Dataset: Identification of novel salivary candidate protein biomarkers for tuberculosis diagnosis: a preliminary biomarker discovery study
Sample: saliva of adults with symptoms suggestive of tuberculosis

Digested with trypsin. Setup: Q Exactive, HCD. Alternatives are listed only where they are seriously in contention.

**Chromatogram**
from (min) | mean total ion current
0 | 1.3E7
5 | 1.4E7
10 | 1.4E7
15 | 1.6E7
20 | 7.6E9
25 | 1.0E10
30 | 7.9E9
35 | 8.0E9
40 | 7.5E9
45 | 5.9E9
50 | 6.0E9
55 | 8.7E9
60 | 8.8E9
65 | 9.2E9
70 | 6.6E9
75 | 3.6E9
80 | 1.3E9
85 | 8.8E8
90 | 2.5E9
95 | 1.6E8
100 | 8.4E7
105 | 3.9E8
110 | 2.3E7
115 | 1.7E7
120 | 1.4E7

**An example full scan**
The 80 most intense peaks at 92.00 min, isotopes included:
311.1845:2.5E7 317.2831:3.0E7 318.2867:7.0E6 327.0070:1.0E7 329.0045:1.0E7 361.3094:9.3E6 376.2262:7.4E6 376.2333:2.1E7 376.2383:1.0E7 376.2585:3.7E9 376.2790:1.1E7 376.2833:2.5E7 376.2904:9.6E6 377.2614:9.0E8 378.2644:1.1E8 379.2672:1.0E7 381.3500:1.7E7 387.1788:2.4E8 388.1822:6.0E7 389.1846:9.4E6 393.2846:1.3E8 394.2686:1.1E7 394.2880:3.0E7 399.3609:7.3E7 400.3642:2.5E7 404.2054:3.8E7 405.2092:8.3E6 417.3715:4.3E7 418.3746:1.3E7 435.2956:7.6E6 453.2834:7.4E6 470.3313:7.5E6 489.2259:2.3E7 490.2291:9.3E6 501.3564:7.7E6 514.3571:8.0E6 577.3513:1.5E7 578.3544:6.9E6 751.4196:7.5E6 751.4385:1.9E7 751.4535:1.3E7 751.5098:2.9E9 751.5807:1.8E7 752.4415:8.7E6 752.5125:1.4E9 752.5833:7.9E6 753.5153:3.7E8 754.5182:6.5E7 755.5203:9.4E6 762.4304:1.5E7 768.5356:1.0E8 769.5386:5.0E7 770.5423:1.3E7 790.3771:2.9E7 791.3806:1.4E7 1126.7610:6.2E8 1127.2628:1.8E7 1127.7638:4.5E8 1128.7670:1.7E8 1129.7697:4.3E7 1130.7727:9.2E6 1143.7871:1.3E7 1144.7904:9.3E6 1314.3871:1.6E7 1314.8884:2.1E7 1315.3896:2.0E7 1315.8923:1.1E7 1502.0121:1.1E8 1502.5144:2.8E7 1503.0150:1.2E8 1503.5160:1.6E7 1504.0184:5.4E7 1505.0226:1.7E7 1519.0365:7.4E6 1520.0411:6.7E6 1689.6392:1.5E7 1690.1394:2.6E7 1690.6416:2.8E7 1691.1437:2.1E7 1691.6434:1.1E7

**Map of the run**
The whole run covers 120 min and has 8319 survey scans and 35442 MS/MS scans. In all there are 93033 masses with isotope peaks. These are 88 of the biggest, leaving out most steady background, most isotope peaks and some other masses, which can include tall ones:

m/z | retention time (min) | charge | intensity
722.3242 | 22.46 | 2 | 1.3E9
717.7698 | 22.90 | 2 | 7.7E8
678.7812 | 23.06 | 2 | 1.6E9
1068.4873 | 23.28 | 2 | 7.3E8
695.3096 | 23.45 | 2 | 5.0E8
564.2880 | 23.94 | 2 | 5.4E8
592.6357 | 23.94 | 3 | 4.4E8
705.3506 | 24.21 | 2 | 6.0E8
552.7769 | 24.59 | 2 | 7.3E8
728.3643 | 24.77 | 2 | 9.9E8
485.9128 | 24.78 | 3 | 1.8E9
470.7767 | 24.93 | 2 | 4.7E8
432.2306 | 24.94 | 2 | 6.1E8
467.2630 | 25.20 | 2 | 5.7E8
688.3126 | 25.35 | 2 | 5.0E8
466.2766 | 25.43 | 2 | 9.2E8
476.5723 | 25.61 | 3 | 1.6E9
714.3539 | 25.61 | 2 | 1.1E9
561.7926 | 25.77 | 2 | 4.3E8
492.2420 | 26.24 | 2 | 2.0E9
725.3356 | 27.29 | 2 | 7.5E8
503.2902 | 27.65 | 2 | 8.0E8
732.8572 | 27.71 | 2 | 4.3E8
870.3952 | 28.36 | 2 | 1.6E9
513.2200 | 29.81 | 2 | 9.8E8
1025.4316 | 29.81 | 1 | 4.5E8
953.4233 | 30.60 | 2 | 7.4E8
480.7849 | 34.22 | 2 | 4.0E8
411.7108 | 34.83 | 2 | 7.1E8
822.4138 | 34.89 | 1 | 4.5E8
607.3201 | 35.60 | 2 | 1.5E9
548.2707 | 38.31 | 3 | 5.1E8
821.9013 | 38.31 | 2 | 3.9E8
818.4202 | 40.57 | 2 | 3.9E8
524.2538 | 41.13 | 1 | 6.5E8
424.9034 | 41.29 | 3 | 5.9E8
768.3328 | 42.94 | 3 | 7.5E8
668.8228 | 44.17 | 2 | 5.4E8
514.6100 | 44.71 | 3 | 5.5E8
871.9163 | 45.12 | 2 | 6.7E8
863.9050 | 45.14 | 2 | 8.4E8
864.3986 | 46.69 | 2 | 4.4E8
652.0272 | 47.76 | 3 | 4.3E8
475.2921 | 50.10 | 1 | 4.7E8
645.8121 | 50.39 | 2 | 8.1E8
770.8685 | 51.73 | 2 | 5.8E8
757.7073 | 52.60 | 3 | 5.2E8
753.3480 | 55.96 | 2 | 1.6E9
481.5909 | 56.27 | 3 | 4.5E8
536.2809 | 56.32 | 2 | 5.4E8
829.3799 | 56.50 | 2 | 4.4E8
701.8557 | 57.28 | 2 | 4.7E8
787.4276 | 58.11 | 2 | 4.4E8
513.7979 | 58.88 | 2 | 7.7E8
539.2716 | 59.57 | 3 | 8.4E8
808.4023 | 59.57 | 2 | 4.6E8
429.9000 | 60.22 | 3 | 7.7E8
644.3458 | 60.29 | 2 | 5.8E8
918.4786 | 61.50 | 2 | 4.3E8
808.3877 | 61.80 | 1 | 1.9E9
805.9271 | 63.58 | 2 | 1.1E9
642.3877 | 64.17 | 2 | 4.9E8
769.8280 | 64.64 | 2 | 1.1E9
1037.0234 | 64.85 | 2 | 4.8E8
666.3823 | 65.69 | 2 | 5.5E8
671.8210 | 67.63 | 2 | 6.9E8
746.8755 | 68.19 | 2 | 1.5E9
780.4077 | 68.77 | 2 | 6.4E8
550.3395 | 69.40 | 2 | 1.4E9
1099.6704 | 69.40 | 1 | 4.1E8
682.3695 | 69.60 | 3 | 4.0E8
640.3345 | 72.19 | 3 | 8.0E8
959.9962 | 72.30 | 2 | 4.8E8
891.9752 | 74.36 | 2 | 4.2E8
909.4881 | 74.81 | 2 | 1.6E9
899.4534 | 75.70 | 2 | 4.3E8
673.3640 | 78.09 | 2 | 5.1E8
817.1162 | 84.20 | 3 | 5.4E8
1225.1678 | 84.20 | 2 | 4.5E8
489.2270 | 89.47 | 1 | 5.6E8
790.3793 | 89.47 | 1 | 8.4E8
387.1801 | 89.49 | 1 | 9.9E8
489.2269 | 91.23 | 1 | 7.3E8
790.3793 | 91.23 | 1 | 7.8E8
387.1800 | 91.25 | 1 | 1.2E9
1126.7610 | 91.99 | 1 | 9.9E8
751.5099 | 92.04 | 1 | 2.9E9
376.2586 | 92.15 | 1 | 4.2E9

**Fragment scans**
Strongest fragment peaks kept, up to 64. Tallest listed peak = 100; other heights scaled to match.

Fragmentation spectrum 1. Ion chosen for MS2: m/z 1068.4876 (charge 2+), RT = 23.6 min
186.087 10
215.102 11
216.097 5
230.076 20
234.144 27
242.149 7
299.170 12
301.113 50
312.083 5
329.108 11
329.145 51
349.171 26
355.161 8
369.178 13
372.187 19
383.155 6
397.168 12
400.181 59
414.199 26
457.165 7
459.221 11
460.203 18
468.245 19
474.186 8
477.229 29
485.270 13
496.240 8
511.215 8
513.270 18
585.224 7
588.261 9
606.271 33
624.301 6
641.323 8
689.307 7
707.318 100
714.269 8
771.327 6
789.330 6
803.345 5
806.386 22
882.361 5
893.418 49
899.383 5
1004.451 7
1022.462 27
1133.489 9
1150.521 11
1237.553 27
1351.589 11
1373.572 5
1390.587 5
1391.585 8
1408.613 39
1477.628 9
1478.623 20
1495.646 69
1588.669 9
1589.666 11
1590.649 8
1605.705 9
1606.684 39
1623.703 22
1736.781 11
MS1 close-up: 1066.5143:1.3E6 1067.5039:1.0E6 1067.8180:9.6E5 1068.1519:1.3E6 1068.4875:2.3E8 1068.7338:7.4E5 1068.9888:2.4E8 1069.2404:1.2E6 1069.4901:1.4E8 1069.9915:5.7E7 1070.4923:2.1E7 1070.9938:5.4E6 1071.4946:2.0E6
Proposed peptide: VDNALQSGNSQESVTEQDSK (near certain)
Source protein: Immunoglobulin kappa light chain (P0DOX7) (or a close relative)
Fragment matches: 186.087 int(NA) | 215.102 b2 | 216.097 int(QS) | 230.076 int(DN) | 234.144 y2 | 242.149 int(LQ) | 299.170 int(NAL) | 301.113 int(DNA) | 329.145 b3 | 349.171 y3 | 372.187 a4 | 383.155 b4-NH3 | 400.181 b4 | 414.199 int(DNAL) | 459.221 y4-H2O | 460.203 y4-NH3 | 477.229 y4 | 485.270 a5 | 496.240 b5-NH3 | 513.270 b5 | 588.261 y5-H2O | 606.271 y5 | 624.301 b6-NH3 | 641.323 b6 | 689.307 y6-H2O | 707.318 y6 | 803.345 y15-H2O^2+ | 806.386 y7 | 893.418 y8 | 1004.451 y9-H2O | 1022.462 y9 | 1133.489 y10-NH3 | 1150.521 y10 | 1237.553 y11 | 1351.589 y12 | 1391.585 y13-NH3 | 1408.613 y13 | 1477.628 y14-H2O | 1478.623 y14-NH3 | 1495.646 y14 | 1605.705 y15-H2O | 1606.684 y15-NH3 | 1623.703 y15 | 1736.781 y16

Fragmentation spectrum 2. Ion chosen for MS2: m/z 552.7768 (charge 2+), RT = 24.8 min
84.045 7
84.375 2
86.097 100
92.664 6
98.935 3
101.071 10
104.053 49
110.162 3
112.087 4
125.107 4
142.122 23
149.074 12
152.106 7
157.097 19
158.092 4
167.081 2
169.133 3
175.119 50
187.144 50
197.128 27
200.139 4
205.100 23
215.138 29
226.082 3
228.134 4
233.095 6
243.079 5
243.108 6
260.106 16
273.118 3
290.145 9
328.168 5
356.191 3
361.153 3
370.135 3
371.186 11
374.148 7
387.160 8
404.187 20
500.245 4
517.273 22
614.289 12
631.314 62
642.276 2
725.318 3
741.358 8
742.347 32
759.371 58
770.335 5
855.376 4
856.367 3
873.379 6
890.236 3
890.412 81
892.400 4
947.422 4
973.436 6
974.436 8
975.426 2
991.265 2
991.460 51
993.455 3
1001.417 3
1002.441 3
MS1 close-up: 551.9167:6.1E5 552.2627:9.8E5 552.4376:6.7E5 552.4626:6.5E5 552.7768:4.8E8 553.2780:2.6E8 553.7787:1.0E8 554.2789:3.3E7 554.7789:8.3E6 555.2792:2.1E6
Proposed peptide: ITMQNLNDR (likely); or LTMQNLNDR (long shot)
Source protein: Keratin, type I cytoskeletal 13 (KRT13, P13646) (or a close relative), a common contaminant
Fragment matches for the leading candidate: 84.045 immonium Q-NH3 | 86.097 immonium L/I | 101.071 immonium Q | 104.053 immonium M | 112.087 immonium R-NH3 | 158.092 y1-NH3 | 175.119 y1 | 187.144 a2 | 197.128 b2-H2O | 200.139 int(NL-CO) | 205.100 int(TM-CO) | 215.138 b2 | 228.134 int(NL) | 233.095 int(TM) | 243.108 int(QN) | 260.106 int(MQ) | 273.118 y2-NH3 | 290.145 y2 | 328.168 b3-H2O | 356.191 int(QNL) | 361.153 int(TMQ) | 371.186 y6-H2O^2+ | 374.148 int(MQN) | 387.160 y3-NH3 | 404.187 y3 | 500.245 y4-NH3 | 517.273 y4 | 614.289 y5-NH3 | 631.314 y5 | 741.358 y6-H2O | 742.347 y6-NH3 | 759.371 y6 | 873.379 y7-NH3 | 890.412 y7 | 974.436 y8-NH3 | 991.460 y8

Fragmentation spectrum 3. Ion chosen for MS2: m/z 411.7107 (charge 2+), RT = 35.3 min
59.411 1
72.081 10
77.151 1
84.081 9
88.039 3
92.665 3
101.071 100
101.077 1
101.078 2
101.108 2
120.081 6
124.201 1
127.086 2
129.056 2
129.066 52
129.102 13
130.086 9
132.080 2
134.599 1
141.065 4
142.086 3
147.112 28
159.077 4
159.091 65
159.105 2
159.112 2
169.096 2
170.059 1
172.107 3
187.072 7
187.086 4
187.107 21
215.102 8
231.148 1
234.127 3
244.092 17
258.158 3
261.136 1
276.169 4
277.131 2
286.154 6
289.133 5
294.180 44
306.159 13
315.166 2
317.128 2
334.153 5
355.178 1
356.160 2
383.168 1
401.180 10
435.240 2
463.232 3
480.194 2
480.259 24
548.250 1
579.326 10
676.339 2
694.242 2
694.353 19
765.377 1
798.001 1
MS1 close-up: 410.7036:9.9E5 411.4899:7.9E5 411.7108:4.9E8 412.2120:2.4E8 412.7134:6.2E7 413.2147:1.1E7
Proposed peptide: GADVWFK (near certain)
Source protein: Protein S100-A8 (S100A8, P05109)
Fragment matches: 72.081 immonium V | 84.081 immonium K-NH3 | 88.039 immonium D | 101.071 a2 | 101.108 immonium K | 120.081 immonium F | 129.066 b2 | 129.102 y1-H2O | 130.086 y1-NH3 | 147.112 y1 | 159.077 int(AD-CO) | 159.091 immonium W | 187.072 int(AD) | 187.107 int(DV-CO) | 215.102 int(DV) | 244.092 b3 | 258.158 int(VW-CO) | 276.169 y2-H2O | 286.154 int(VW) | 294.180 y2 | 306.159 int(WF-CO) | 334.153 int(WF) | 401.180 int(DVW) | 463.232 y3-NH3 | 480.259 y3 | 548.250 int(DVWF) | 579.326 y4 | 676.339 y5-H2O | 694.353 y5

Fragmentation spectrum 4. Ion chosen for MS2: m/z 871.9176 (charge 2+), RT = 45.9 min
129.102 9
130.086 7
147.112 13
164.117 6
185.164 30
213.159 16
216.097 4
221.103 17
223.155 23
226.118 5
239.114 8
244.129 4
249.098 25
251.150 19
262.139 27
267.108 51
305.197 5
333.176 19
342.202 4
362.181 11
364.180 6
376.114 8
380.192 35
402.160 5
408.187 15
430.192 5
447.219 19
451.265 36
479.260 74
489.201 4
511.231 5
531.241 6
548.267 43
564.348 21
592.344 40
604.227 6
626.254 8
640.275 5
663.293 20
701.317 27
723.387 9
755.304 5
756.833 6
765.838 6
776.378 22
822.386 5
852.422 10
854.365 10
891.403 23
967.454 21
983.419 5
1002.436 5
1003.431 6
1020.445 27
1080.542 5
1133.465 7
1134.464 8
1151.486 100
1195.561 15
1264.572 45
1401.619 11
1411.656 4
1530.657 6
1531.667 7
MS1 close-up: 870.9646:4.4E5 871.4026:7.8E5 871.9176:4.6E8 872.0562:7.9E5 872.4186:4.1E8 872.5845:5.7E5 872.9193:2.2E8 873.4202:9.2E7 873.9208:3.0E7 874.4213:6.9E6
Proposed peptide: VIEHIMEDLDTNADK (near certain)
Source protein: Protein S100-A9 (S100A9, P06702)
Fragment matches: 129.102 y1-H2O | 130.086 y1-NH3 | 147.112 y1 | 185.164 a2 | 213.159 b2 | 216.097 int(TN) | 223.155 int(HI-CO) | 239.114 int(EH-CO) | 244.129 y2-H2O | 249.098 int(EH-H2O) | 251.150 int(HI) | 262.139 y2 | 267.108 int(EH) | 333.176 y3 | 342.202 b3 | 362.181 int(IEH-H2O) | 376.114 int(MED) | 380.192 int(IEH) | 402.160 int(DTNA) | 430.192 y4-NH3 | 447.219 y4 | 451.265 a4 | 479.260 b4 | 489.201 int(IMED) | 511.231 int(EHIM) | 531.241 y5-NH3 | 548.267 y5 | 564.348 a5 | 592.344 b5 | 663.293 y6 | 701.317 y12^2+ | 723.387 b6 | 756.833 y13-H2O^2+ | 765.838 y13^2+ | 776.378 y7 | 822.386 y14^2+ | 852.422 b7 | 891.403 y8 | 967.454 b8 | 1002.436 y9-H2O | 1003.431 y9-H2O 13C | 1020.445 y9 | 1080.542 b9 | 1133.465 y10-H2O | 1134.464 y10-NH3 | 1151.486 y10 | 1195.561 b10 | 1264.572 y11 | 1401.619 y12 | 1530.657 y13 | 1531.667 y13 13C

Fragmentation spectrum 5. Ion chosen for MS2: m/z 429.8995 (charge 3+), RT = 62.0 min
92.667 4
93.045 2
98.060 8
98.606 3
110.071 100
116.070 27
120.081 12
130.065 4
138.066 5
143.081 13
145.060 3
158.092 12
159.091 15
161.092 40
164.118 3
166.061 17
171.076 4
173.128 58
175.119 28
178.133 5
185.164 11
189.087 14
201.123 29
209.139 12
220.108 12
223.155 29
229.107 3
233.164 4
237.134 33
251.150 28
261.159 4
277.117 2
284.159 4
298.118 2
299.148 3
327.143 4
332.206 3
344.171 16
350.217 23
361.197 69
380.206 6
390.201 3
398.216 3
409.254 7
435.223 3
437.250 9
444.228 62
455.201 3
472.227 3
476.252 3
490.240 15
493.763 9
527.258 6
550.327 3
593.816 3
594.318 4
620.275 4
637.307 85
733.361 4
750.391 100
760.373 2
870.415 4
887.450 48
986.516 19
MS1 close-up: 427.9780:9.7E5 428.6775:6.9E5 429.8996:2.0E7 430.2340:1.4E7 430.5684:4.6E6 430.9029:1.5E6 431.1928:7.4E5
Proposed peptide: TSIVHLFEWR (near certain)
Source protein: Alpha-amylase 1A (AMY1A, P0DUB6) (or a close relative)
Fragment matches: 110.071 immonium H | 120.081 immonium F | 158.092 y1-NH3 | 159.091 immonium W | 161.092 a2 | 171.076 b2-H2O | 173.128 int(SI-CO) | 175.119 y1 | 189.087 b2 | 201.123 int(SI) | 209.139 int(VH-CO) | 223.155 int(HL-CO) | 233.164 int(LF-CO) | 237.134 int(VH) | 251.150 int(HL) | 261.159 int(LF) | 277.117 int(FE) | 284.159 b3-H2O | 344.171 y2-NH3 | 350.217 int(IVH) | 361.197 y2 | 390.201 int(LFE) | 398.216 int(HLF) | 435.223 y6-H2O^2+ | 437.250 int(SIVH) | 444.228 y6^2+ | 472.227 y3-H2O | 490.240 y3 | 493.763 y7^2+ | 527.258 int(HLFE) | 593.816 y9^2+ | 594.318 y9^2+ 13C | 620.275 y4-NH3 | 637.307 y4 | 733.361 y5-NH3 | 750.391 y5 | 870.415 y6-NH3 | 887.450 y6 | 986.516 y7

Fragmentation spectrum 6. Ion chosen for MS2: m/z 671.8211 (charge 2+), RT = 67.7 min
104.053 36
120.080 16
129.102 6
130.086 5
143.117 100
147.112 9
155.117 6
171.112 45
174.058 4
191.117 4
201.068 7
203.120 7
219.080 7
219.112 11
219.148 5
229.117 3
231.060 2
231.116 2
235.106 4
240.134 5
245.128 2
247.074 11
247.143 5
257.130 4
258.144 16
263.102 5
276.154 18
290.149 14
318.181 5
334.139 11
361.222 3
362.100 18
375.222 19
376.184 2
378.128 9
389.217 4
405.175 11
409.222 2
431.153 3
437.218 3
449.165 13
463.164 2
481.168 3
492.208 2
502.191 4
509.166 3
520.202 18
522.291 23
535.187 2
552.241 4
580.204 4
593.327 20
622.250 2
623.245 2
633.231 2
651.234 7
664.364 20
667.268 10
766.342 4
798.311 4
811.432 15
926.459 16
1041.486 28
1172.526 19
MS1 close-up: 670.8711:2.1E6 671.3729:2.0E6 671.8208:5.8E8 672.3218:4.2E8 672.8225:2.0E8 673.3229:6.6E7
Proposed peptide: AVMDDFAAFVEK (near certain)
Source protein: Albumin (ALB, P02768)
Fragment matches: 104.053 immonium M | 120.080 immonium F | 129.102 y1-H2O | 130.086 y1-NH3 | 143.117 a2 | 147.112 y1 | 171.112 b2 | 191.117 int(FA-CO) | 203.120 int(VM-CO) | 219.080 int(MD-CO) | 219.112 int(FA) | 219.148 int(FV-CO) | 229.117 int(VE) | 231.060 int(DD) | 231.116 int(VM) | 235.106 int(DF-CO) | 247.074 int(MD) | 247.143 int(FV) | 258.144 y2-H2O | 263.102 int(DF) | 276.154 y2 | 290.149 int(FAA) | 318.181 int(AFV) | 334.139 int(DFA) | 362.100 int(MDD) | 375.222 y3 | 376.184 int(FVE) | 378.128 int(DDF) | 389.217 int(AAFV) | 405.175 int(DFAA) | 437.218 int(FAAF) | 449.165 int(DDFA) | 509.166 int(MDDF) | 522.291 y4 | 593.327 y5 | 664.364 y6 | 811.432 y7 | 926.459 y8 | 1041.486 y9 | 1172.526 y10

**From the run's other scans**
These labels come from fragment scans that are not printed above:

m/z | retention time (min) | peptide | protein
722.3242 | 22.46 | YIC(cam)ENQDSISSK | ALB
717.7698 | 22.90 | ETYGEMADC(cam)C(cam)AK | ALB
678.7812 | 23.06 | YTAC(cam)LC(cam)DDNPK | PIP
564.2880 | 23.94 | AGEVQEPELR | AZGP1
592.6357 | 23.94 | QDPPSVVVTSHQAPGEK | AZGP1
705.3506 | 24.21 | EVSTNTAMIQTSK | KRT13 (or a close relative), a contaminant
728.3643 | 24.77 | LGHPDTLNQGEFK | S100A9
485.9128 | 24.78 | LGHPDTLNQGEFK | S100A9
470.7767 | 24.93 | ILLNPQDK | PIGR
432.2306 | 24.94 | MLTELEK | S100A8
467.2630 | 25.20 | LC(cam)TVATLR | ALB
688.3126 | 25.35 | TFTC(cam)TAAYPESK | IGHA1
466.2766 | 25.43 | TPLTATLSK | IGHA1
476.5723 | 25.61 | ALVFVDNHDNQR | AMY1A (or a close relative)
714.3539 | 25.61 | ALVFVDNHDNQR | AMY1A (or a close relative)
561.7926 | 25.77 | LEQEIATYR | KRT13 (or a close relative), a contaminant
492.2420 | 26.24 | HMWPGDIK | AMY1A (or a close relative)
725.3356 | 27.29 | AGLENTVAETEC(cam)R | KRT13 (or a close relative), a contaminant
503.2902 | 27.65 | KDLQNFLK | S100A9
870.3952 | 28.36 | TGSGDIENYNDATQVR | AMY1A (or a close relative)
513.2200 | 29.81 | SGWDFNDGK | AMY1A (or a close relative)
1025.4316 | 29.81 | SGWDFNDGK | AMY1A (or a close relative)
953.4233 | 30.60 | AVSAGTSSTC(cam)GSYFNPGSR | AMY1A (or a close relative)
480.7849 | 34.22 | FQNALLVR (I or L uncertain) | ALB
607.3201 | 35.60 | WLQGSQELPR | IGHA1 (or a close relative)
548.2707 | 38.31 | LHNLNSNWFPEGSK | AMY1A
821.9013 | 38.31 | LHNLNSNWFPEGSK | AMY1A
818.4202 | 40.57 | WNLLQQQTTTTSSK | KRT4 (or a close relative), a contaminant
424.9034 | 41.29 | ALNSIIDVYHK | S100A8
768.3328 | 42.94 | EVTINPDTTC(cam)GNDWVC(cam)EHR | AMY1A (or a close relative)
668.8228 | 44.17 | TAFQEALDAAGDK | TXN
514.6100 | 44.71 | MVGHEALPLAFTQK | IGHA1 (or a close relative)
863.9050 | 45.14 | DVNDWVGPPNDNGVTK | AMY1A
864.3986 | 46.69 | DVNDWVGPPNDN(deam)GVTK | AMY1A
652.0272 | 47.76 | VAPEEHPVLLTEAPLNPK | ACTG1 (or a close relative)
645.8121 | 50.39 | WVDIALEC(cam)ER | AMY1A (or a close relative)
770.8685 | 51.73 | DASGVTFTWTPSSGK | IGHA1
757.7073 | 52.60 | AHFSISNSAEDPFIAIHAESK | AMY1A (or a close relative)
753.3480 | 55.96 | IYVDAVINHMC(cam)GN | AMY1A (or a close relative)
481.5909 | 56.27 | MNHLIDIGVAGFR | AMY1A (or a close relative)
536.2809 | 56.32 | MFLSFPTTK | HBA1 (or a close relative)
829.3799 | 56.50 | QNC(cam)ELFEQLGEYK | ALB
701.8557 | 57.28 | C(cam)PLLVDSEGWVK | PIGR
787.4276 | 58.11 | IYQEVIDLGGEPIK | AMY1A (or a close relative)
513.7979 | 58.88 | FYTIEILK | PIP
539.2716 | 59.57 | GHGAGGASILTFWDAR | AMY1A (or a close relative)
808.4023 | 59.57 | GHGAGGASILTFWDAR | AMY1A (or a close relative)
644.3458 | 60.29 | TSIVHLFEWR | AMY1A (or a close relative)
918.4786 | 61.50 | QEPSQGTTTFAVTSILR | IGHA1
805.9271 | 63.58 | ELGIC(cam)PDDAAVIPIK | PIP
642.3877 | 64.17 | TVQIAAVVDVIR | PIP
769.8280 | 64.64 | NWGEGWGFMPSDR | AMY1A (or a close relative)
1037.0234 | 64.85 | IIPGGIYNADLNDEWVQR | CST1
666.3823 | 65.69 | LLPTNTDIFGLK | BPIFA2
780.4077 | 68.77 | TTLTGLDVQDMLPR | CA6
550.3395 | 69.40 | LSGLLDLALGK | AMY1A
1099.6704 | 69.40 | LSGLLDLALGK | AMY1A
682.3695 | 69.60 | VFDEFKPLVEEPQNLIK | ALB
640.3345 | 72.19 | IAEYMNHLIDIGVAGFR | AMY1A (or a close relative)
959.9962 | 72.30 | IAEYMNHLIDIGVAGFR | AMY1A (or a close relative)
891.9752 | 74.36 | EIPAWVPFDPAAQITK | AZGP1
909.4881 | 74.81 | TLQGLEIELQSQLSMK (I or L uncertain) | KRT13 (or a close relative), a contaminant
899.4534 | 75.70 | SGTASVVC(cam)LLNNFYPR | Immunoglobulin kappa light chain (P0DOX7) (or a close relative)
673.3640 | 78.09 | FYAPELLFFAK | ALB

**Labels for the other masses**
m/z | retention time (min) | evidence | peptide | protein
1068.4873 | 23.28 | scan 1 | VDNALQSGNSQESVTEQDSK | Immunoglobulin kappa light chain (P0DOX7) (or a close relative)
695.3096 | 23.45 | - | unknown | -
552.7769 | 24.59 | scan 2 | ITMQNLNDR (I or L uncertain) | KRT13 (or a close relative), a contaminant
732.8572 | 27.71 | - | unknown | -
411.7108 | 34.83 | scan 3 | GADVWFK | S100A8
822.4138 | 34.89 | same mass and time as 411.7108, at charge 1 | GADVWFK | S100A8
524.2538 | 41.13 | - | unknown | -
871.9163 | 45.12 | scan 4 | VIEHIMEDLDTNADK | S100A9
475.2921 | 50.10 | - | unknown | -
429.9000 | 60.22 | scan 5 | TSIVHLFEWR | AMY1A (or a close relative)
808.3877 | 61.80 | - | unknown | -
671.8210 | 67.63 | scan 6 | AVMDDFAAFVEK | ALB
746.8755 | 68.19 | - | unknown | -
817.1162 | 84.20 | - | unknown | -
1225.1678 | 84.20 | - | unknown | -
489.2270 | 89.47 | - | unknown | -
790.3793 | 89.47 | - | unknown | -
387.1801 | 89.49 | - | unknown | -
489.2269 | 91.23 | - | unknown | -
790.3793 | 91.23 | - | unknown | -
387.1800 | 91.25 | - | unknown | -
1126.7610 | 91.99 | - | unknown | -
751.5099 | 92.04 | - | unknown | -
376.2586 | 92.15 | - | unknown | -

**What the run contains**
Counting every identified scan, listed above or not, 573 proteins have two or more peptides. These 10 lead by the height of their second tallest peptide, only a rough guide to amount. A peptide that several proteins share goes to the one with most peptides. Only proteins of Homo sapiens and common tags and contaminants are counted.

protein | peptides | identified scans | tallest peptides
Alpha-amylase 1A (AMY1A, P0DUB6) | 131 | 1102 | 2.0E9 1.6E9 1.6E9
Prolactin-inducible protein (PIP, P12273) | 24 | 188 | 1.6E9 1.1E9 7.7E8
Immunoglobulin heavy constant alpha 1 (IGHA1, P01876) | 48 | 256 | 1.5E9 9.2E8 5.8E8
Protein S100-A9 (S100A9, P06702) | 25 | 153 | 1.8E9 8.0E8 6.7E8
Albumin (ALB, P02768) | 83 | 455 | 1.3E9 7.7E8 6.9E8
Keratin, type I cytoskeletal 13 (KRT13, P13646), a common contaminant | 44 | 211 | 1.6E9 7.5E8 7.3E8
Protein S100-A8 (S100A8, P05109) | 15 | 135 | 1.3E9 7.1E8 6.1E8
Polymeric immunoglobulin receptor (PIGR, P01833) | 46 | 260 | 4.7E8 4.7E8 3.2E8
Zinc-alpha-2-glycoprotein (AZGP1, P25311) | 32 | 143 | 5.4E8 4.4E8 4.2E8
Immunoglobulin kappa light chain (P0DOX7) | 24 | 167 | 7.3E8 4.3E8 3.7E8

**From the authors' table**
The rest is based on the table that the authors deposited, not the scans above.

== Proteins of whole saliva from adults with symptoms suggestive of tuberculosis (1 to 261 of 522) ==

Whole saliva was collected from adults who came to a clinic with symptoms suggestive of tuberculosis. Some were later confirmed to have tuberculosis and the others had other respiratory diseases, and both groups are combined here. Salivary proteins were precipitated, digested with trypsin and analysed by label-free mass spectrometry.

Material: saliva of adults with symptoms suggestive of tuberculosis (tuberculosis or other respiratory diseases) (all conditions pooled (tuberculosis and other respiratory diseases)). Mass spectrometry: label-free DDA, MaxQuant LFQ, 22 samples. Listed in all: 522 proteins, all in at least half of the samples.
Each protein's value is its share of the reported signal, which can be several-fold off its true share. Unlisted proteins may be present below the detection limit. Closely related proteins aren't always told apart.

{"rank": 1, "symbol": "AMY1A", "abundance (%)": 18, "detected_in": "22/22"}
{"rank": 2, "symbol": "ALB", "abundance (%)": 10, "detected_in": "22/22"}
{"rank": 3, "symbol": "IGHA1", "abundance (%)": 5.9, "detected_in": "22/22"}
{"rank": 4, "symbol": "PIGR", "abundance (%)": 5.2, "detected_in": "22/22"}
{"rank": 5, "symbol": "PIP", "abundance (%)": 3.4, "detected_in": "22/22"}
{"rank": 6, "symbol": "IGKC", "abundance (%)": 2.7, "detected_in": "22/22"}
{"rank": 7, "symbol": "MUC5B", "abundance (%)": 2.7, "detected_in": "22/22"}
{"rank": 8, "symbol": "ACTG1", "abundance (%)": 2.6, "detected_in": "22/22"}
{"rank": 9, "symbol": "IGHG1", "abundance (%)": 2.1, "detected_in": "22/22"}
{"rank": 10, "symbol": "AZGP1", "abundance (%)": 1.7, "detected_in": "22/22"}
{"rank": 11, "symbol": "S100A8", "abundance (%)": 1.5, "detected_in": "22/22"}
{"rank": 12, "symbol": "A2ML1", "abundance (%)": 1.4, "detected_in": "22/22"}
{"rank": 13, "symbol": "JCHAIN", "abundance (%)": 1.3, "detected_in": "22/22"}
{"rank": 14, "symbol": "ENO1", "abundance (%)": 1.1, "detected_in": "22/22"}
{"rank": 15, "symbol": "IGLL5/IGLC1", "abundance (%)": 1.1, "detected_in": "22/22"}
{"rank": 16, "symbol": "KRT13", "abundance (%)": 1.1, "detected_in": "22/22"}
{"rank": 17, "symbol": "S100A9", "abundance (%)": 1.1, "detected_in": "22/22"}
{"rank": 18, "symbol": "LTF", "abundance (%)": 1.1, "detected_in": "22/22"}
{"rank": 19, "symbol": "HBB", "abundance (%)": 1, "detected_in": "22/22"}
{"rank": 20, "symbol": "IGHA2", "abundance (%)": 0.96, "detected_in": "22/22"}
{"rank": 21, "symbol": "CST4", "abundance (%)": 0.92, "detected_in": "22/22"}
{"rank": 22, "symbol": "CA6", "abundance (%)": 0.82, "detected_in": "22/22"}
{"rank": 23, "symbol": "SFN", "abundance (%)": 0.82, "detected_in": "22/22"}
{"rank": 24, "symbol": "TF", "abundance (%)": 0.75, "detected_in": "22/22"}
{"rank": 25, "symbol": "GSTP1", "abundance (%)": 0.67, "detected_in": "22/22"}
{"rank": 26, "symbol": "HBA1", "abundance (%)": 0.66, "detected_in": "22/22"}
{"rank": 27, "symbol": "YWHAZ", "abundance (%)": 0.57, "detected_in": "22/22"}
{"rank": 28, "symbol": "HP", "abundance (%)": 0.57, "detected_in": "22/22"}
{"rank": 29, "symbol": "TXN", "abundance (%)": 0.55, "detected_in": "22/22"}
{"rank": 30, "symbol": "DMBT1", "abundance (%)": 0.54, "detected_in": "22/22"}
{"rank": 31, "symbol": "GAPDH", "abundance (%)": 0.52, "detected_in": "22/22"}
{"rank": 32, "symbol": "SERPINB3", "abundance (%)": 0.5, "detected_in": "22/22"}
{"rank": 33, "symbol": "CSTB", "abundance (%)": 0.49, "detected_in": "22/22"}
{"rank": 34, "symbol": "TGM3", "abundance (%)": 0.49, "detected_in": "22/22"}
{"rank": 35, "symbol": "LPO", "abundance (%)": 0.48, "detected_in": "22/22"}
{"rank": 36, "symbol": "SERPINB1", "abundance (%)": 0.47, "detected_in": "22/22"}
{"rank": 37, "symbol": "SERPINA1", "abundance (%)": 0.45, "detected_in": "22/22"}
{"rank": 38, "symbol": "P4HB", "abundance (%)": 0.45, "detected_in": "22/22"}
{"rank": 39, "symbol": "KRT4", "abundance (%)": 0.43, "detected_in": "22/22"}
{"rank": 40, "symbol": "IGHM", "abundance (%)": 0.42, "detected_in": "22/22"}
{"rank": 41, "symbol": "HSPA1B/HSPA1A", "abundance (%)": 0.42, "detected_in": "22/22"}
{"rank": 42, "symbol": "PGD", "abundance (%)": 0.42, "detected_in": "22/22"}
{"rank": 43, "symbol": "KRT6A", "abundance (%)": 0.41, "detected_in": "22/22"}
{"rank": 44, "symbol": "LEG1", "abundance (%)": 0.39, "detected_in": "22/22"}
{"rank": 45, "symbol": "TPI1", "abundance (%)": 0.38, "detected_in": "22/22"}
{"rank": 46, "symbol": "KLK1", "abundance (%)": 0.37, "detected_in": "22/22"}
{"rank": 47, "symbol": "CST1", "abundance (%)": 0.36, "detected_in": "22/22"}
{"rank": 48, "symbol": "ZG16B", "abundance (%)": 0.36, "detected_in": "22/22"}
{"rank": 49, "symbol": "HSPA8", "abundance (%)": 0.33, "detected_in": "22/22"}
{"rank": 50, "symbol": "C3", "abundance (%)": 0.32, "detected_in": "22/22"}
{"rank": 51, "symbol": "SERPINB13", "abundance (%)": 0.32, "detected_in": "22/22"}
{"rank": 52, "symbol": "FABP5", "abundance (%)": 0.31, "detected_in": "22/22"}
{"rank": 53, "symbol": "FCGBP", "abundance (%)": 0.31, "detected_in": "22/22"}
{"rank": 54, "symbol": "ALDOA", "abundance (%)": 0.3, "detected_in": "22/22"}
{"rank": 55, "symbol": "ACTA1/ACTC1/ACTG2/…", "abundance (%)": 0.3, "detected_in": "20/22"}
{"rank": 56, "symbol": "A2M", "abundance (%)": 0.29, "detected_in": "22/22"}
{"rank": 57, "symbol": "BPIFA2", "abundance (%)": 0.29, "detected_in": "22/22"}
{"rank": 58, "symbol": "CST5", "abundance (%)": 0.29, "detected_in": "22/22"}
{"rank": 59, "symbol": "TKT", "abundance (%)": 0.28, "detected_in": "22/22"}
{"rank": 60, "symbol": "SPRR3", "abundance (%)": 0.28, "detected_in": "22/22"}
{"rank": 61, "symbol": "CRNN", "abundance (%)": 0.28, "detected_in": "22/22"}
{"rank": 62, "symbol": "ACTN4", "abundance (%)": 0.27, "detected_in": "22/22"}
{"rank": 63, "symbol": "LGALS3BP", "abundance (%)": 0.26, "detected_in": "22/22"}
{"rank": 64, "symbol": "ANXA1", "abundance (%)": 0.26, "detected_in": "22/22"}
{"rank": 65, "symbol": "GSN", "abundance (%)": 0.26, "detected_in": "22/22"}
{"rank": 66, "symbol": "IGLC3/IGLC2/IGLC6", "abundance (%)": 0.25, "detected_in": "21/22"}
{"rank": 67, "symbol": "IL1RN", "abundance (%)": 0.25, "detected_in": "22/22"}
{"rank": 68, "symbol": "GPI", "abundance (%)": 0.25, "detected_in": "22/22"}
{"rank": 69, "symbol": "KRT16", "abundance (%)": 0.25, "detected_in": "22/22"}
{"rank": 70, "symbol": "BPIFB2", "abundance (%)": 0.24, "detected_in": "22/22"}
{"rank": 71, "symbol": "IGHG2", "abundance (%)": 0.23, "detected_in": "22/22"}
{"rank": 72, "symbol": "LDHA", "abundance (%)": 0.23, "detected_in": "22/22"}
{"rank": 73, "symbol": "PPIA", "abundance (%)": 0.23, "detected_in": "22/22"}
{"rank": 74, "symbol": "TALDO1", "abundance (%)": 0.22, "detected_in": "22/22"}
{"rank": 75, "symbol": "IGHV3OR16-9", "abundance (%)": 0.22, "detected_in": "22/22"}
{"rank": 76, "symbol": "HSPA5", "abundance (%)": 0.21, "detected_in": "22/22"}
{"rank": 77, "symbol": "SERPINB5", "abundance (%)": 0.21, "detected_in": "22/22"}
{"rank": 78, "symbol": "PGK1", "abundance (%)": 0.2, "detected_in": "22/22"}
{"rank": 79, "symbol": "PRH1", "abundance (%)": 0.2, "detected_in": "22/22"}
{"rank": 80, "symbol": "LCP1", "abundance (%)": 0.2, "detected_in": "21/22"}
{"rank": 81, "symbol": "TCN1", "abundance (%)": 0.2, "detected_in": "22/22"}
{"rank": 82, "symbol": "ALDH3A1", "abundance (%)": 0.18, "detected_in": "22/22"}
{"rank": 83, "symbol": "DSG3", "abundance (%)": 0.17, "detected_in": "22/22"}
{"rank": 84, "symbol": "HPX", "abundance (%)": 0.15, "detected_in": "22/22"}
{"rank": 85, "symbol": "CST2", "abundance (%)": 0.15, "detected_in": "21/22"}
{"rank": 86, "symbol": "PLS3", "abundance (%)": 0.14, "detected_in": "22/22"}
{"rank": 87, "symbol": "DSC2", "abundance (%)": 0.14, "detected_in": "22/22"}
{"rank": 88, "symbol": "LTA4H", "abundance (%)": 0.14, "detected_in": "22/22"}
{"rank": 89, "symbol": "EZR", "abundance (%)": 0.14, "detected_in": "22/22"}
{"rank": 90, "symbol": "PGAM1", "abundance (%)": 0.13, "detected_in": "22/22"}
{"rank": 91, "symbol": "PRDX1", "abundance (%)": 0.13, "detected_in": "22/22"}
{"rank": 92, "symbol": "IGKV2D-29/IGKV2-29/IGKV2D-26", "abundance (%)": 0.12, "detected_in": "21/22"}
{"rank": 93, "symbol": "HSP90AA1", "abundance (%)": 0.11, "detected_in": "22/22"}
{"rank": 94, "symbol": "PKM", "abundance (%)": 0.11, "detected_in": "22/22"}
{"rank": 95, "symbol": "LCN2", "abundance (%)": 0.11, "detected_in": "22/22"}
{"rank": 96, "symbol": "CAP1", "abundance (%)": 0.11, "detected_in": "22/22"}
{"rank": 97, "symbol": "DSG1", "abundance (%)": 0.11, "detected_in": "22/22"}
{"rank": 98, "symbol": "ERO1A", "abundance (%)": 0.11, "detected_in": "22/22"}
{"rank": 99, "symbol": "MMP9", "abundance (%)": 0.1, "detected_in": "20/22"}
{"rank": 100, "symbol": "MYH9", "abundance (%)": 0.1, "detected_in": "22/22"}
{"rank": 101, "symbol": "GDI2", "abundance (%)": 0.1, "detected_in": "22/22"}
{"rank": 102, "symbol": "IGKV3-20", "abundance (%)": 0.1, "detected_in": "22/22"}
{"rank": 103, "symbol": "NUCB2", "abundance (%)": 0.1, "detected_in": "22/22"}
{"rank": 104, "symbol": "YWHAE", "abundance (%)": 0.1, "detected_in": "22/22"}
{"rank": 105, "symbol": "MPO", "abundance (%)": 0.099, "detected_in": "21/22"}
{"rank": 106, "symbol": "CAT", "abundance (%)": 0.096, "detected_in": "22/22"}
{"rank": 107, "symbol": "SERPINA3", "abundance (%)": 0.092, "detected_in": "22/22"}
{"rank": 108, "symbol": "PEBP1", "abundance (%)": 0.092, "detected_in": "22/22"}
{"rank": 109, "symbol": "FGB", "abundance (%)": 0.09, "detected_in": "22/22"}
{"rank": 110, "symbol": "NPEPPS", "abundance (%)": 0.09, "detected_in": "22/22"}
{"rank": 111, "symbol": "GC", "abundance (%)": 0.088, "detected_in": "22/22"}
{"rank": 112, "symbol": "CES2", "abundance (%)": 0.085, "detected_in": "22/22"}
{"rank": 113, "symbol": "IGHG3", "abundance (%)": 0.085, "detected_in": "22/22"}
{"rank": 114, "symbol": "FGG", "abundance (%)": 0.08, "detected_in": "22/22"}
{"rank": 115, "symbol": "PSAP", "abundance (%)": 0.077, "detected_in": "22/22"}
{"rank": 116, "symbol": "CES1", "abundance (%)": 0.076, "detected_in": "22/22"}
{"rank": 117, "symbol": "IGKV1-33/IGKV1D-33", "abundance (%)": 0.075, "detected_in": "22/22"}
{"rank": 118, "symbol": "PYGL", "abundance (%)": 0.075, "detected_in": "22/22"}
{"rank": 119, "symbol": "CP", "abundance (%)": 0.072, "detected_in": "22/22"}
{"rank": 120, "symbol": "KRT5", "abundance (%)": 0.068, "detected_in": "21/22"}
{"rank": 121, "symbol": "HSPB1", "abundance (%)": 0.067, "detected_in": "22/22"}
{"rank": 122, "symbol": "KRT10", "abundance (%)": 0.065, "detected_in": "22/22"}
{"rank": 123, "symbol": "DEFA3/DEFA1", "abundance (%)": 0.065, "detected_in": "19/22"}
{"rank": 124, "symbol": "PRDX6", "abundance (%)": 0.062, "detected_in": "22/22"}
{"rank": 125, "symbol": "ENDOU", "abundance (%)": 0.062, "detected_in": "22/22"}
{"rank": 126, "symbol": "PFN1", "abundance (%)": 0.061, "detected_in": "22/22"}
{"rank": 127, "symbol": "PNP", "abundance (%)": 0.059, "detected_in": "22/22"}
{"rank": 128, "symbol": "TAGLN2", "abundance (%)": 0.059, "detected_in": "22/22"}
{"rank": 129, "symbol": "MDH1", "abundance (%)": 0.059, "detected_in": "22/22"}
{"rank": 130, "symbol": "PGM2", "abundance (%)": 0.058, "detected_in": "22/22"}
{"rank": 131, "symbol": "AKR1B10", "abundance (%)": 0.057, "detected_in": "22/22"}
{"rank": 132, "symbol": "CAPN1", "abundance (%)": 0.055, "detected_in": "22/22"}
{"rank": 133, "symbol": "YWHAB", "abundance (%)": 0.055, "detected_in": "22/22"}
{"rank": 134, "symbol": "NME2/NME2P1", "abundance (%)": 0.054, "detected_in": "22/22"}
{"rank": 135, "symbol": "UBA1", "abundance (%)": 0.054, "detected_in": "22/22"}
{"rank": 136, "symbol": "VCL", "abundance (%)": 0.053, "detected_in": "22/22"}
{"rank": 137, "symbol": "LDHB", "abundance (%)": 0.052, "detected_in": "22/22"}
{"rank": 138, "symbol": "IGHV3-7/IGHV3-21/IGHV3-48/…", "abundance (%)": 0.052, "detected_in": "22/22"}
{"rank": 139, "symbol": "ECM1", "abundance (%)": 0.051, "detected_in": "22/22"}
{"rank": 140, "symbol": "GOT1", "abundance (%)": 0.05, "detected_in": "22/22"}
{"rank": 141, "symbol": "CFL1", "abundance (%)": 0.049, "detected_in": "22/22"}
{"rank": 142, "symbol": "ACTN1", "abundance (%)": 0.048, "detected_in": "22/22"}
{"rank": 143, "symbol": "CALML3", "abundance (%)": 0.048, "detected_in": "22/22"}
{"rank": 144, "symbol": "MSN", "abundance (%)": 0.047, "detected_in": "22/22"}
{"rank": 145, "symbol": "VIM", "abundance (%)": 0.047, "detected_in": "21/22"}
{"rank": 146, "symbol": "CLU", "abundance (%)": 0.046, "detected_in": "22/22"}
{"rank": 147, "symbol": "IVL", "abundance (%)": 0.045, "detected_in": "22/22"}
{"rank": 148, "symbol": "ALDH9A1", "abundance (%)": 0.045, "detected_in": "22/22"}
{"rank": 149, "symbol": "CSTA", "abundance (%)": 0.044, "detected_in": "22/22"}
{"rank": 150, "symbol": "CALR", "abundance (%)": 0.044, "detected_in": "22/22"}
{"rank": 151, "symbol": "MDH2", "abundance (%)": 0.043, "detected_in": "22/22"}
{"rank": 152, "symbol": "HSPA4", "abundance (%)": 0.042, "detected_in": "22/22"}
{"rank": 153, "symbol": "CTSB", "abundance (%)": 0.042, "detected_in": "22/22"}
{"rank": 154, "symbol": "CTSD", "abundance (%)": 0.042, "detected_in": "22/22"}
{"rank": 155, "symbol": "H2BC13/H2BC14/H2BC15/…", "abundance (%)": 0.041, "detected_in": "19/22"}
{"rank": 156, "symbol": "LYZ", "abundance (%)": 0.041, "detected_in": "20/22"}
{"rank": 157, "symbol": "ARHGDIB", "abundance (%)": 0.041, "detected_in": "21/22"}
{"rank": 158, "symbol": "S100A7/S100A7A", "abundance (%)": 0.041, "detected_in": "22/22"}
{"rank": 159, "symbol": "VCP", "abundance (%)": 0.04, "detected_in": "22/22"}
{"rank": 160, "symbol": "CAPG", "abundance (%)": 0.039, "detected_in": "22/22"}
{"rank": 161, "symbol": "TPM4", "abundance (%)": 0.039, "detected_in": "22/22"}
{"rank": 162, "symbol": "PRDX2", "abundance (%)": 0.039, "detected_in": "22/22"}
{"rank": 163, "symbol": "APOA1", "abundance (%)": 0.038, "detected_in": "21/22"}
{"rank": 164, "symbol": "SPARCL1", "abundance (%)": 0.037, "detected_in": "21/22"}
{"rank": 165, "symbol": "EEF2", "abundance (%)": 0.037, "detected_in": "21/22"}
{"rank": 166, "symbol": "C4A", "abundance (%)": 0.036, "detected_in": "22/22"}
{"rank": 167, "symbol": "HEBP2", "abundance (%)": 0.036, "detected_in": "22/22"}
{"rank": 168, "symbol": "PSME1", "abundance (%)": 0.036, "detected_in": "22/22"}
{"rank": 169, "symbol": "KRT14", "abundance (%)": 0.035, "detected_in": "20/22"}
{"rank": 170, "symbol": "PLTP", "abundance (%)": 0.035, "detected_in": "22/22"}
{"rank": 171, "symbol": "H4C1", "abundance (%)": 0.033, "detected_in": "21/22"}
{"rank": 172, "symbol": "UBB", "abundance (%)": 0.033, "detected_in": "22/22"}
{"rank": 173, "symbol": "ARHGDIA", "abundance (%)": 0.032, "detected_in": "21/22"}
{"rank": 174, "symbol": "IGHV3-72", "abundance (%)": 0.032, "detected_in": "15/22"}
{"rank": 175, "symbol": "RNASET2", "abundance (%)": 0.031, "detected_in": "22/22"}
{"rank": 176, "symbol": "BPIFB1", "abundance (%)": 0.031, "detected_in": "22/22"}
{"rank": 177, "symbol": "LCN1", "abundance (%)": 0.031, "detected_in": "22/22"}
{"rank": 178, "symbol": "HSP90AB1", "abundance (%)": 0.03, "detected_in": "22/22"}
{"rank": 179, "symbol": "PTGR1", "abundance (%)": 0.03, "detected_in": "21/22"}
{"rank": 180, "symbol": "CRISP3", "abundance (%)": 0.03, "detected_in": "20/22"}
{"rank": 181, "symbol": "NAMPT", "abundance (%)": 0.03, "detected_in": "22/22"}
{"rank": 182, "symbol": "SERPINB4", "abundance (%)": 0.03, "detected_in": "22/22"}
{"rank": 183, "symbol": "IQGAP1", "abundance (%)": 0.03, "detected_in": "22/22"}
{"rank": 184, "symbol": "ACTR3", "abundance (%)": 0.029, "detected_in": "22/22"}
{"rank": 185, "symbol": "CA1", "abundance (%)": 0.029, "detected_in": "15/22"}
{"rank": 186, "symbol": "A1BG", "abundance (%)": 0.029, "detected_in": "22/22"}
{"rank": 187, "symbol": "ARPC2", "abundance (%)": 0.029, "detected_in": "22/22"}
{"rank": 188, "symbol": "TPT1", "abundance (%)": 0.028, "detected_in": "21/22"}
{"rank": 189, "symbol": "PRDX5", "abundance (%)": 0.028, "detected_in": "21/22"}
{"rank": 190, "symbol": "CLIC1", "abundance (%)": 0.028, "detected_in": "22/22"}
{"rank": 191, "symbol": "CFB", "abundance (%)": 0.027, "detected_in": "22/22"}
{"rank": 192, "symbol": "LYPD3", "abundance (%)": 0.027, "detected_in": "22/22"}
{"rank": 193, "symbol": "TYMP", "abundance (%)": 0.027, "detected_in": "22/22"}
{"rank": 194, "symbol": "GSTO1", "abundance (%)": 0.026, "detected_in": "22/22"}
{"rank": 195, "symbol": "ANXA3", "abundance (%)": 0.026, "detected_in": "19/22"}
{"rank": 196, "symbol": "AHCY", "abundance (%)": 0.026, "detected_in": "22/22"}
{"rank": 197, "symbol": "PRKCSH", "abundance (%)": 0.026, "detected_in": "21/22"}
{"rank": 198, "symbol": "IGKV3-15/IGKV3D-7", "abundance (%)": 0.026, "detected_in": "14/22"}
{"rank": 199, "symbol": "CST3", "abundance (%)": 0.025, "detected_in": "22/22"}
{"rank": 200, "symbol": "SERPINC1", "abundance (%)": 0.025, "detected_in": "22/22"}
{"rank": 201, "symbol": "LMNA", "abundance (%)": 0.025, "detected_in": "18/22"}
{"rank": 202, "symbol": "NAGK", "abundance (%)": 0.025, "detected_in": "22/22"}
{"rank": 203, "symbol": "KRT76", "abundance (%)": 0.024, "detected_in": "20/22"}
{"rank": 204, "symbol": "G6PD", "abundance (%)": 0.024, "detected_in": "22/22"}
{"rank": 205, "symbol": "VAT1", "abundance (%)": 0.024, "detected_in": "21/22"}
{"rank": 206, "symbol": "PRTN3", "abundance (%)": 0.024, "detected_in": "19/22"}
{"rank": 207, "symbol": "LRG1", "abundance (%)": 0.023, "detected_in": "22/22"}
{"rank": 208, "symbol": "PDIA3", "abundance (%)": 0.023, "detected_in": "22/22"}
{"rank": 209, "symbol": "CPPED1", "abundance (%)": 0.023, "detected_in": "20/22"}
{"rank": 210, "symbol": "ACTR2", "abundance (%)": 0.023, "detected_in": "22/22"}
{"rank": 211, "symbol": "TIMP1", "abundance (%)": 0.023, "detected_in": "22/22"}
{"rank": 212, "symbol": "PDCD6IP", "abundance (%)": 0.022, "detected_in": "20/22"}
{"rank": 213, "symbol": "FGA", "abundance (%)": 0.022, "detected_in": "22/22"}
{"rank": 214, "symbol": "H2AC14/H2AC12/H2AJ/…", "abundance (%)": 0.022, "detected_in": "21/22"}
{"rank": 215, "symbol": "AKR1A1", "abundance (%)": 0.022, "detected_in": "22/22"}
{"rank": 216, "symbol": "PARK7", "abundance (%)": 0.022, "detected_in": "22/22"}
{"rank": 217, "symbol": "CAPZB", "abundance (%)": 0.022, "detected_in": "22/22"}
{"rank": 218, "symbol": "EEF1A1/EEF1A1P5", "abundance (%)": 0.021, "detected_in": "21/22"}
{"rank": 219, "symbol": "YWHAQ", "abundance (%)": 0.021, "detected_in": "21/22"}
{"rank": 220, "symbol": "CRABP2", "abundance (%)": 0.021, "detected_in": "18/22"}
{"rank": 221, "symbol": "BLVRB", "abundance (%)": 0.021, "detected_in": "22/22"}
{"rank": 222, "symbol": "IDH1", "abundance (%)": 0.02, "detected_in": "22/22"}
{"rank": 223, "symbol": "TPM3", "abundance (%)": 0.02, "detected_in": "21/22"}
{"rank": 224, "symbol": "SPRR2E", "abundance (%)": 0.02, "detected_in": "22/22"}
{"rank": 225, "symbol": "RNH1", "abundance (%)": 0.02, "detected_in": "21/22"}
{"rank": 226, "symbol": "IGHV6-1", "abundance (%)": 0.02, "detected_in": "16/22"}
{"rank": 227, "symbol": "CMPK1", "abundance (%)": 0.02, "detected_in": "20/22"}
{"rank": 228, "symbol": "SERPINB6", "abundance (%)": 0.02, "detected_in": "22/22"}
{"rank": 229, "symbol": "ME1", "abundance (%)": 0.02, "detected_in": "22/22"}
{"rank": 230, "symbol": "NCCRP1", "abundance (%)": 0.019, "detected_in": "22/22"}
{"rank": 231, "symbol": "CLCA4", "abundance (%)": 0.019, "detected_in": "22/22"}
{"rank": 232, "symbol": "PSMA7", "abundance (%)": 0.019, "detected_in": "22/22"}
{"rank": 233, "symbol": "ANXA2/ANXA2P2", "abundance (%)": 0.019, "detected_in": "22/22"}
{"rank": 234, "symbol": "CORO1A", "abundance (%)": 0.019, "detected_in": "20/22"}
{"rank": 235, "symbol": "S100A11", "abundance (%)": 0.019, "detected_in": "22/22"}
{"rank": 236, "symbol": "GLUL", "abundance (%)": 0.019, "detected_in": "20/22"}
{"rank": 237, "symbol": "WDR1", "abundance (%)": 0.019, "detected_in": "19/22"}
{"rank": 238, "symbol": "PGM1", "abundance (%)": 0.019, "detected_in": "22/22"}
{"rank": 239, "symbol": "PSMA6", "abundance (%)": 0.018, "detected_in": "22/22"}
{"rank": 240, "symbol": "SPRR1A", "abundance (%)": 0.018, "detected_in": "21/22"}
{"rank": 241, "symbol": "H3C15", "abundance (%)": 0.017, "detected_in": "22/22"}
{"rank": 242, "symbol": "UGP2", "abundance (%)": 0.017, "detected_in": "21/22"}
{"rank": 243, "symbol": "PRSS8", "abundance (%)": 0.017, "detected_in": "21/22"}
{"rank": 244, "symbol": "GOT2", "abundance (%)": 0.017, "detected_in": "21/22"}
{"rank": 245, "symbol": "PGLS", "abundance (%)": 0.016, "detected_in": "22/22"}
{"rank": 246, "symbol": "GSS", "abundance (%)": 0.016, "detected_in": "22/22"}
{"rank": 247, "symbol": "CBR1", "abundance (%)": 0.016, "detected_in": "20/22"}
{"rank": 248, "symbol": "SERPINB2", "abundance (%)": 0.016, "detected_in": "22/22"}
{"rank": 249, "symbol": "PDIA6", "abundance (%)": 0.016, "detected_in": "21/22"}
{"rank": 250, "symbol": "CAPZA1", "abundance (%)": 0.016, "detected_in": "21/22"}
{"rank": 251, "symbol": "ELANE", "abundance (%)": 0.016, "detected_in": "18/22"}
{"rank": 252, "symbol": "IGLV3-21", "abundance (%)": 0.016, "detected_in": "14/22"}
{"rank": 253, "symbol": "MYL6", "abundance (%)": 0.016, "detected_in": "22/22"}
{"rank": 254, "symbol": "TTR", "abundance (%)": 0.016, "detected_in": "21/22"}
{"rank": 255, "symbol": "AHSG", "abundance (%)": 0.016, "detected_in": "21/22"}
{"rank": 256, "symbol": "GLOD4", "abundance (%)": 0.016, "detected_in": "22/22"}
{"rank": 257, "symbol": "GANAB", "abundance (%)": 0.016, "detected_in": "22/22"}
{"rank": 258, "symbol": "HSPD1", "abundance (%)": 0.016, "detected_in": "21/22"}
{"rank": 259, "symbol": "ITGAM", "abundance (%)": 0.015, "detected_in": "17/22"}
{"rank": 260, "symbol": "PLIN3", "abundance (%)": 0.015, "detected_in": "20/22"}
{"rank": 261, "symbol": "PYGB", "abundance (%)": 0.015, "detected_in": "17/22"}

Salivary alpha-amylase and albumin lead the list, followed by the parts of secretory IgA (IGHA1, the polymeric immunoglobulin receptor and the J chain) and gland products such as prolactin-inducible protein, mucin-5B, cystatins, carbonic anhydrase 6 and lactoperoxidase. Keratins 13, 4 and 6A and other squamous-epithelium proteins come from shed cells of the oral lining, and the neutrophil proteins S100A8 and S100A9 are also prominent. Hemoglobin and haptoglobin point to some blood or plasma leaking into the saliva, which is common in people with oral or respiratory disease. Values are each protein's share of the total measured intensity, not absolute amounts.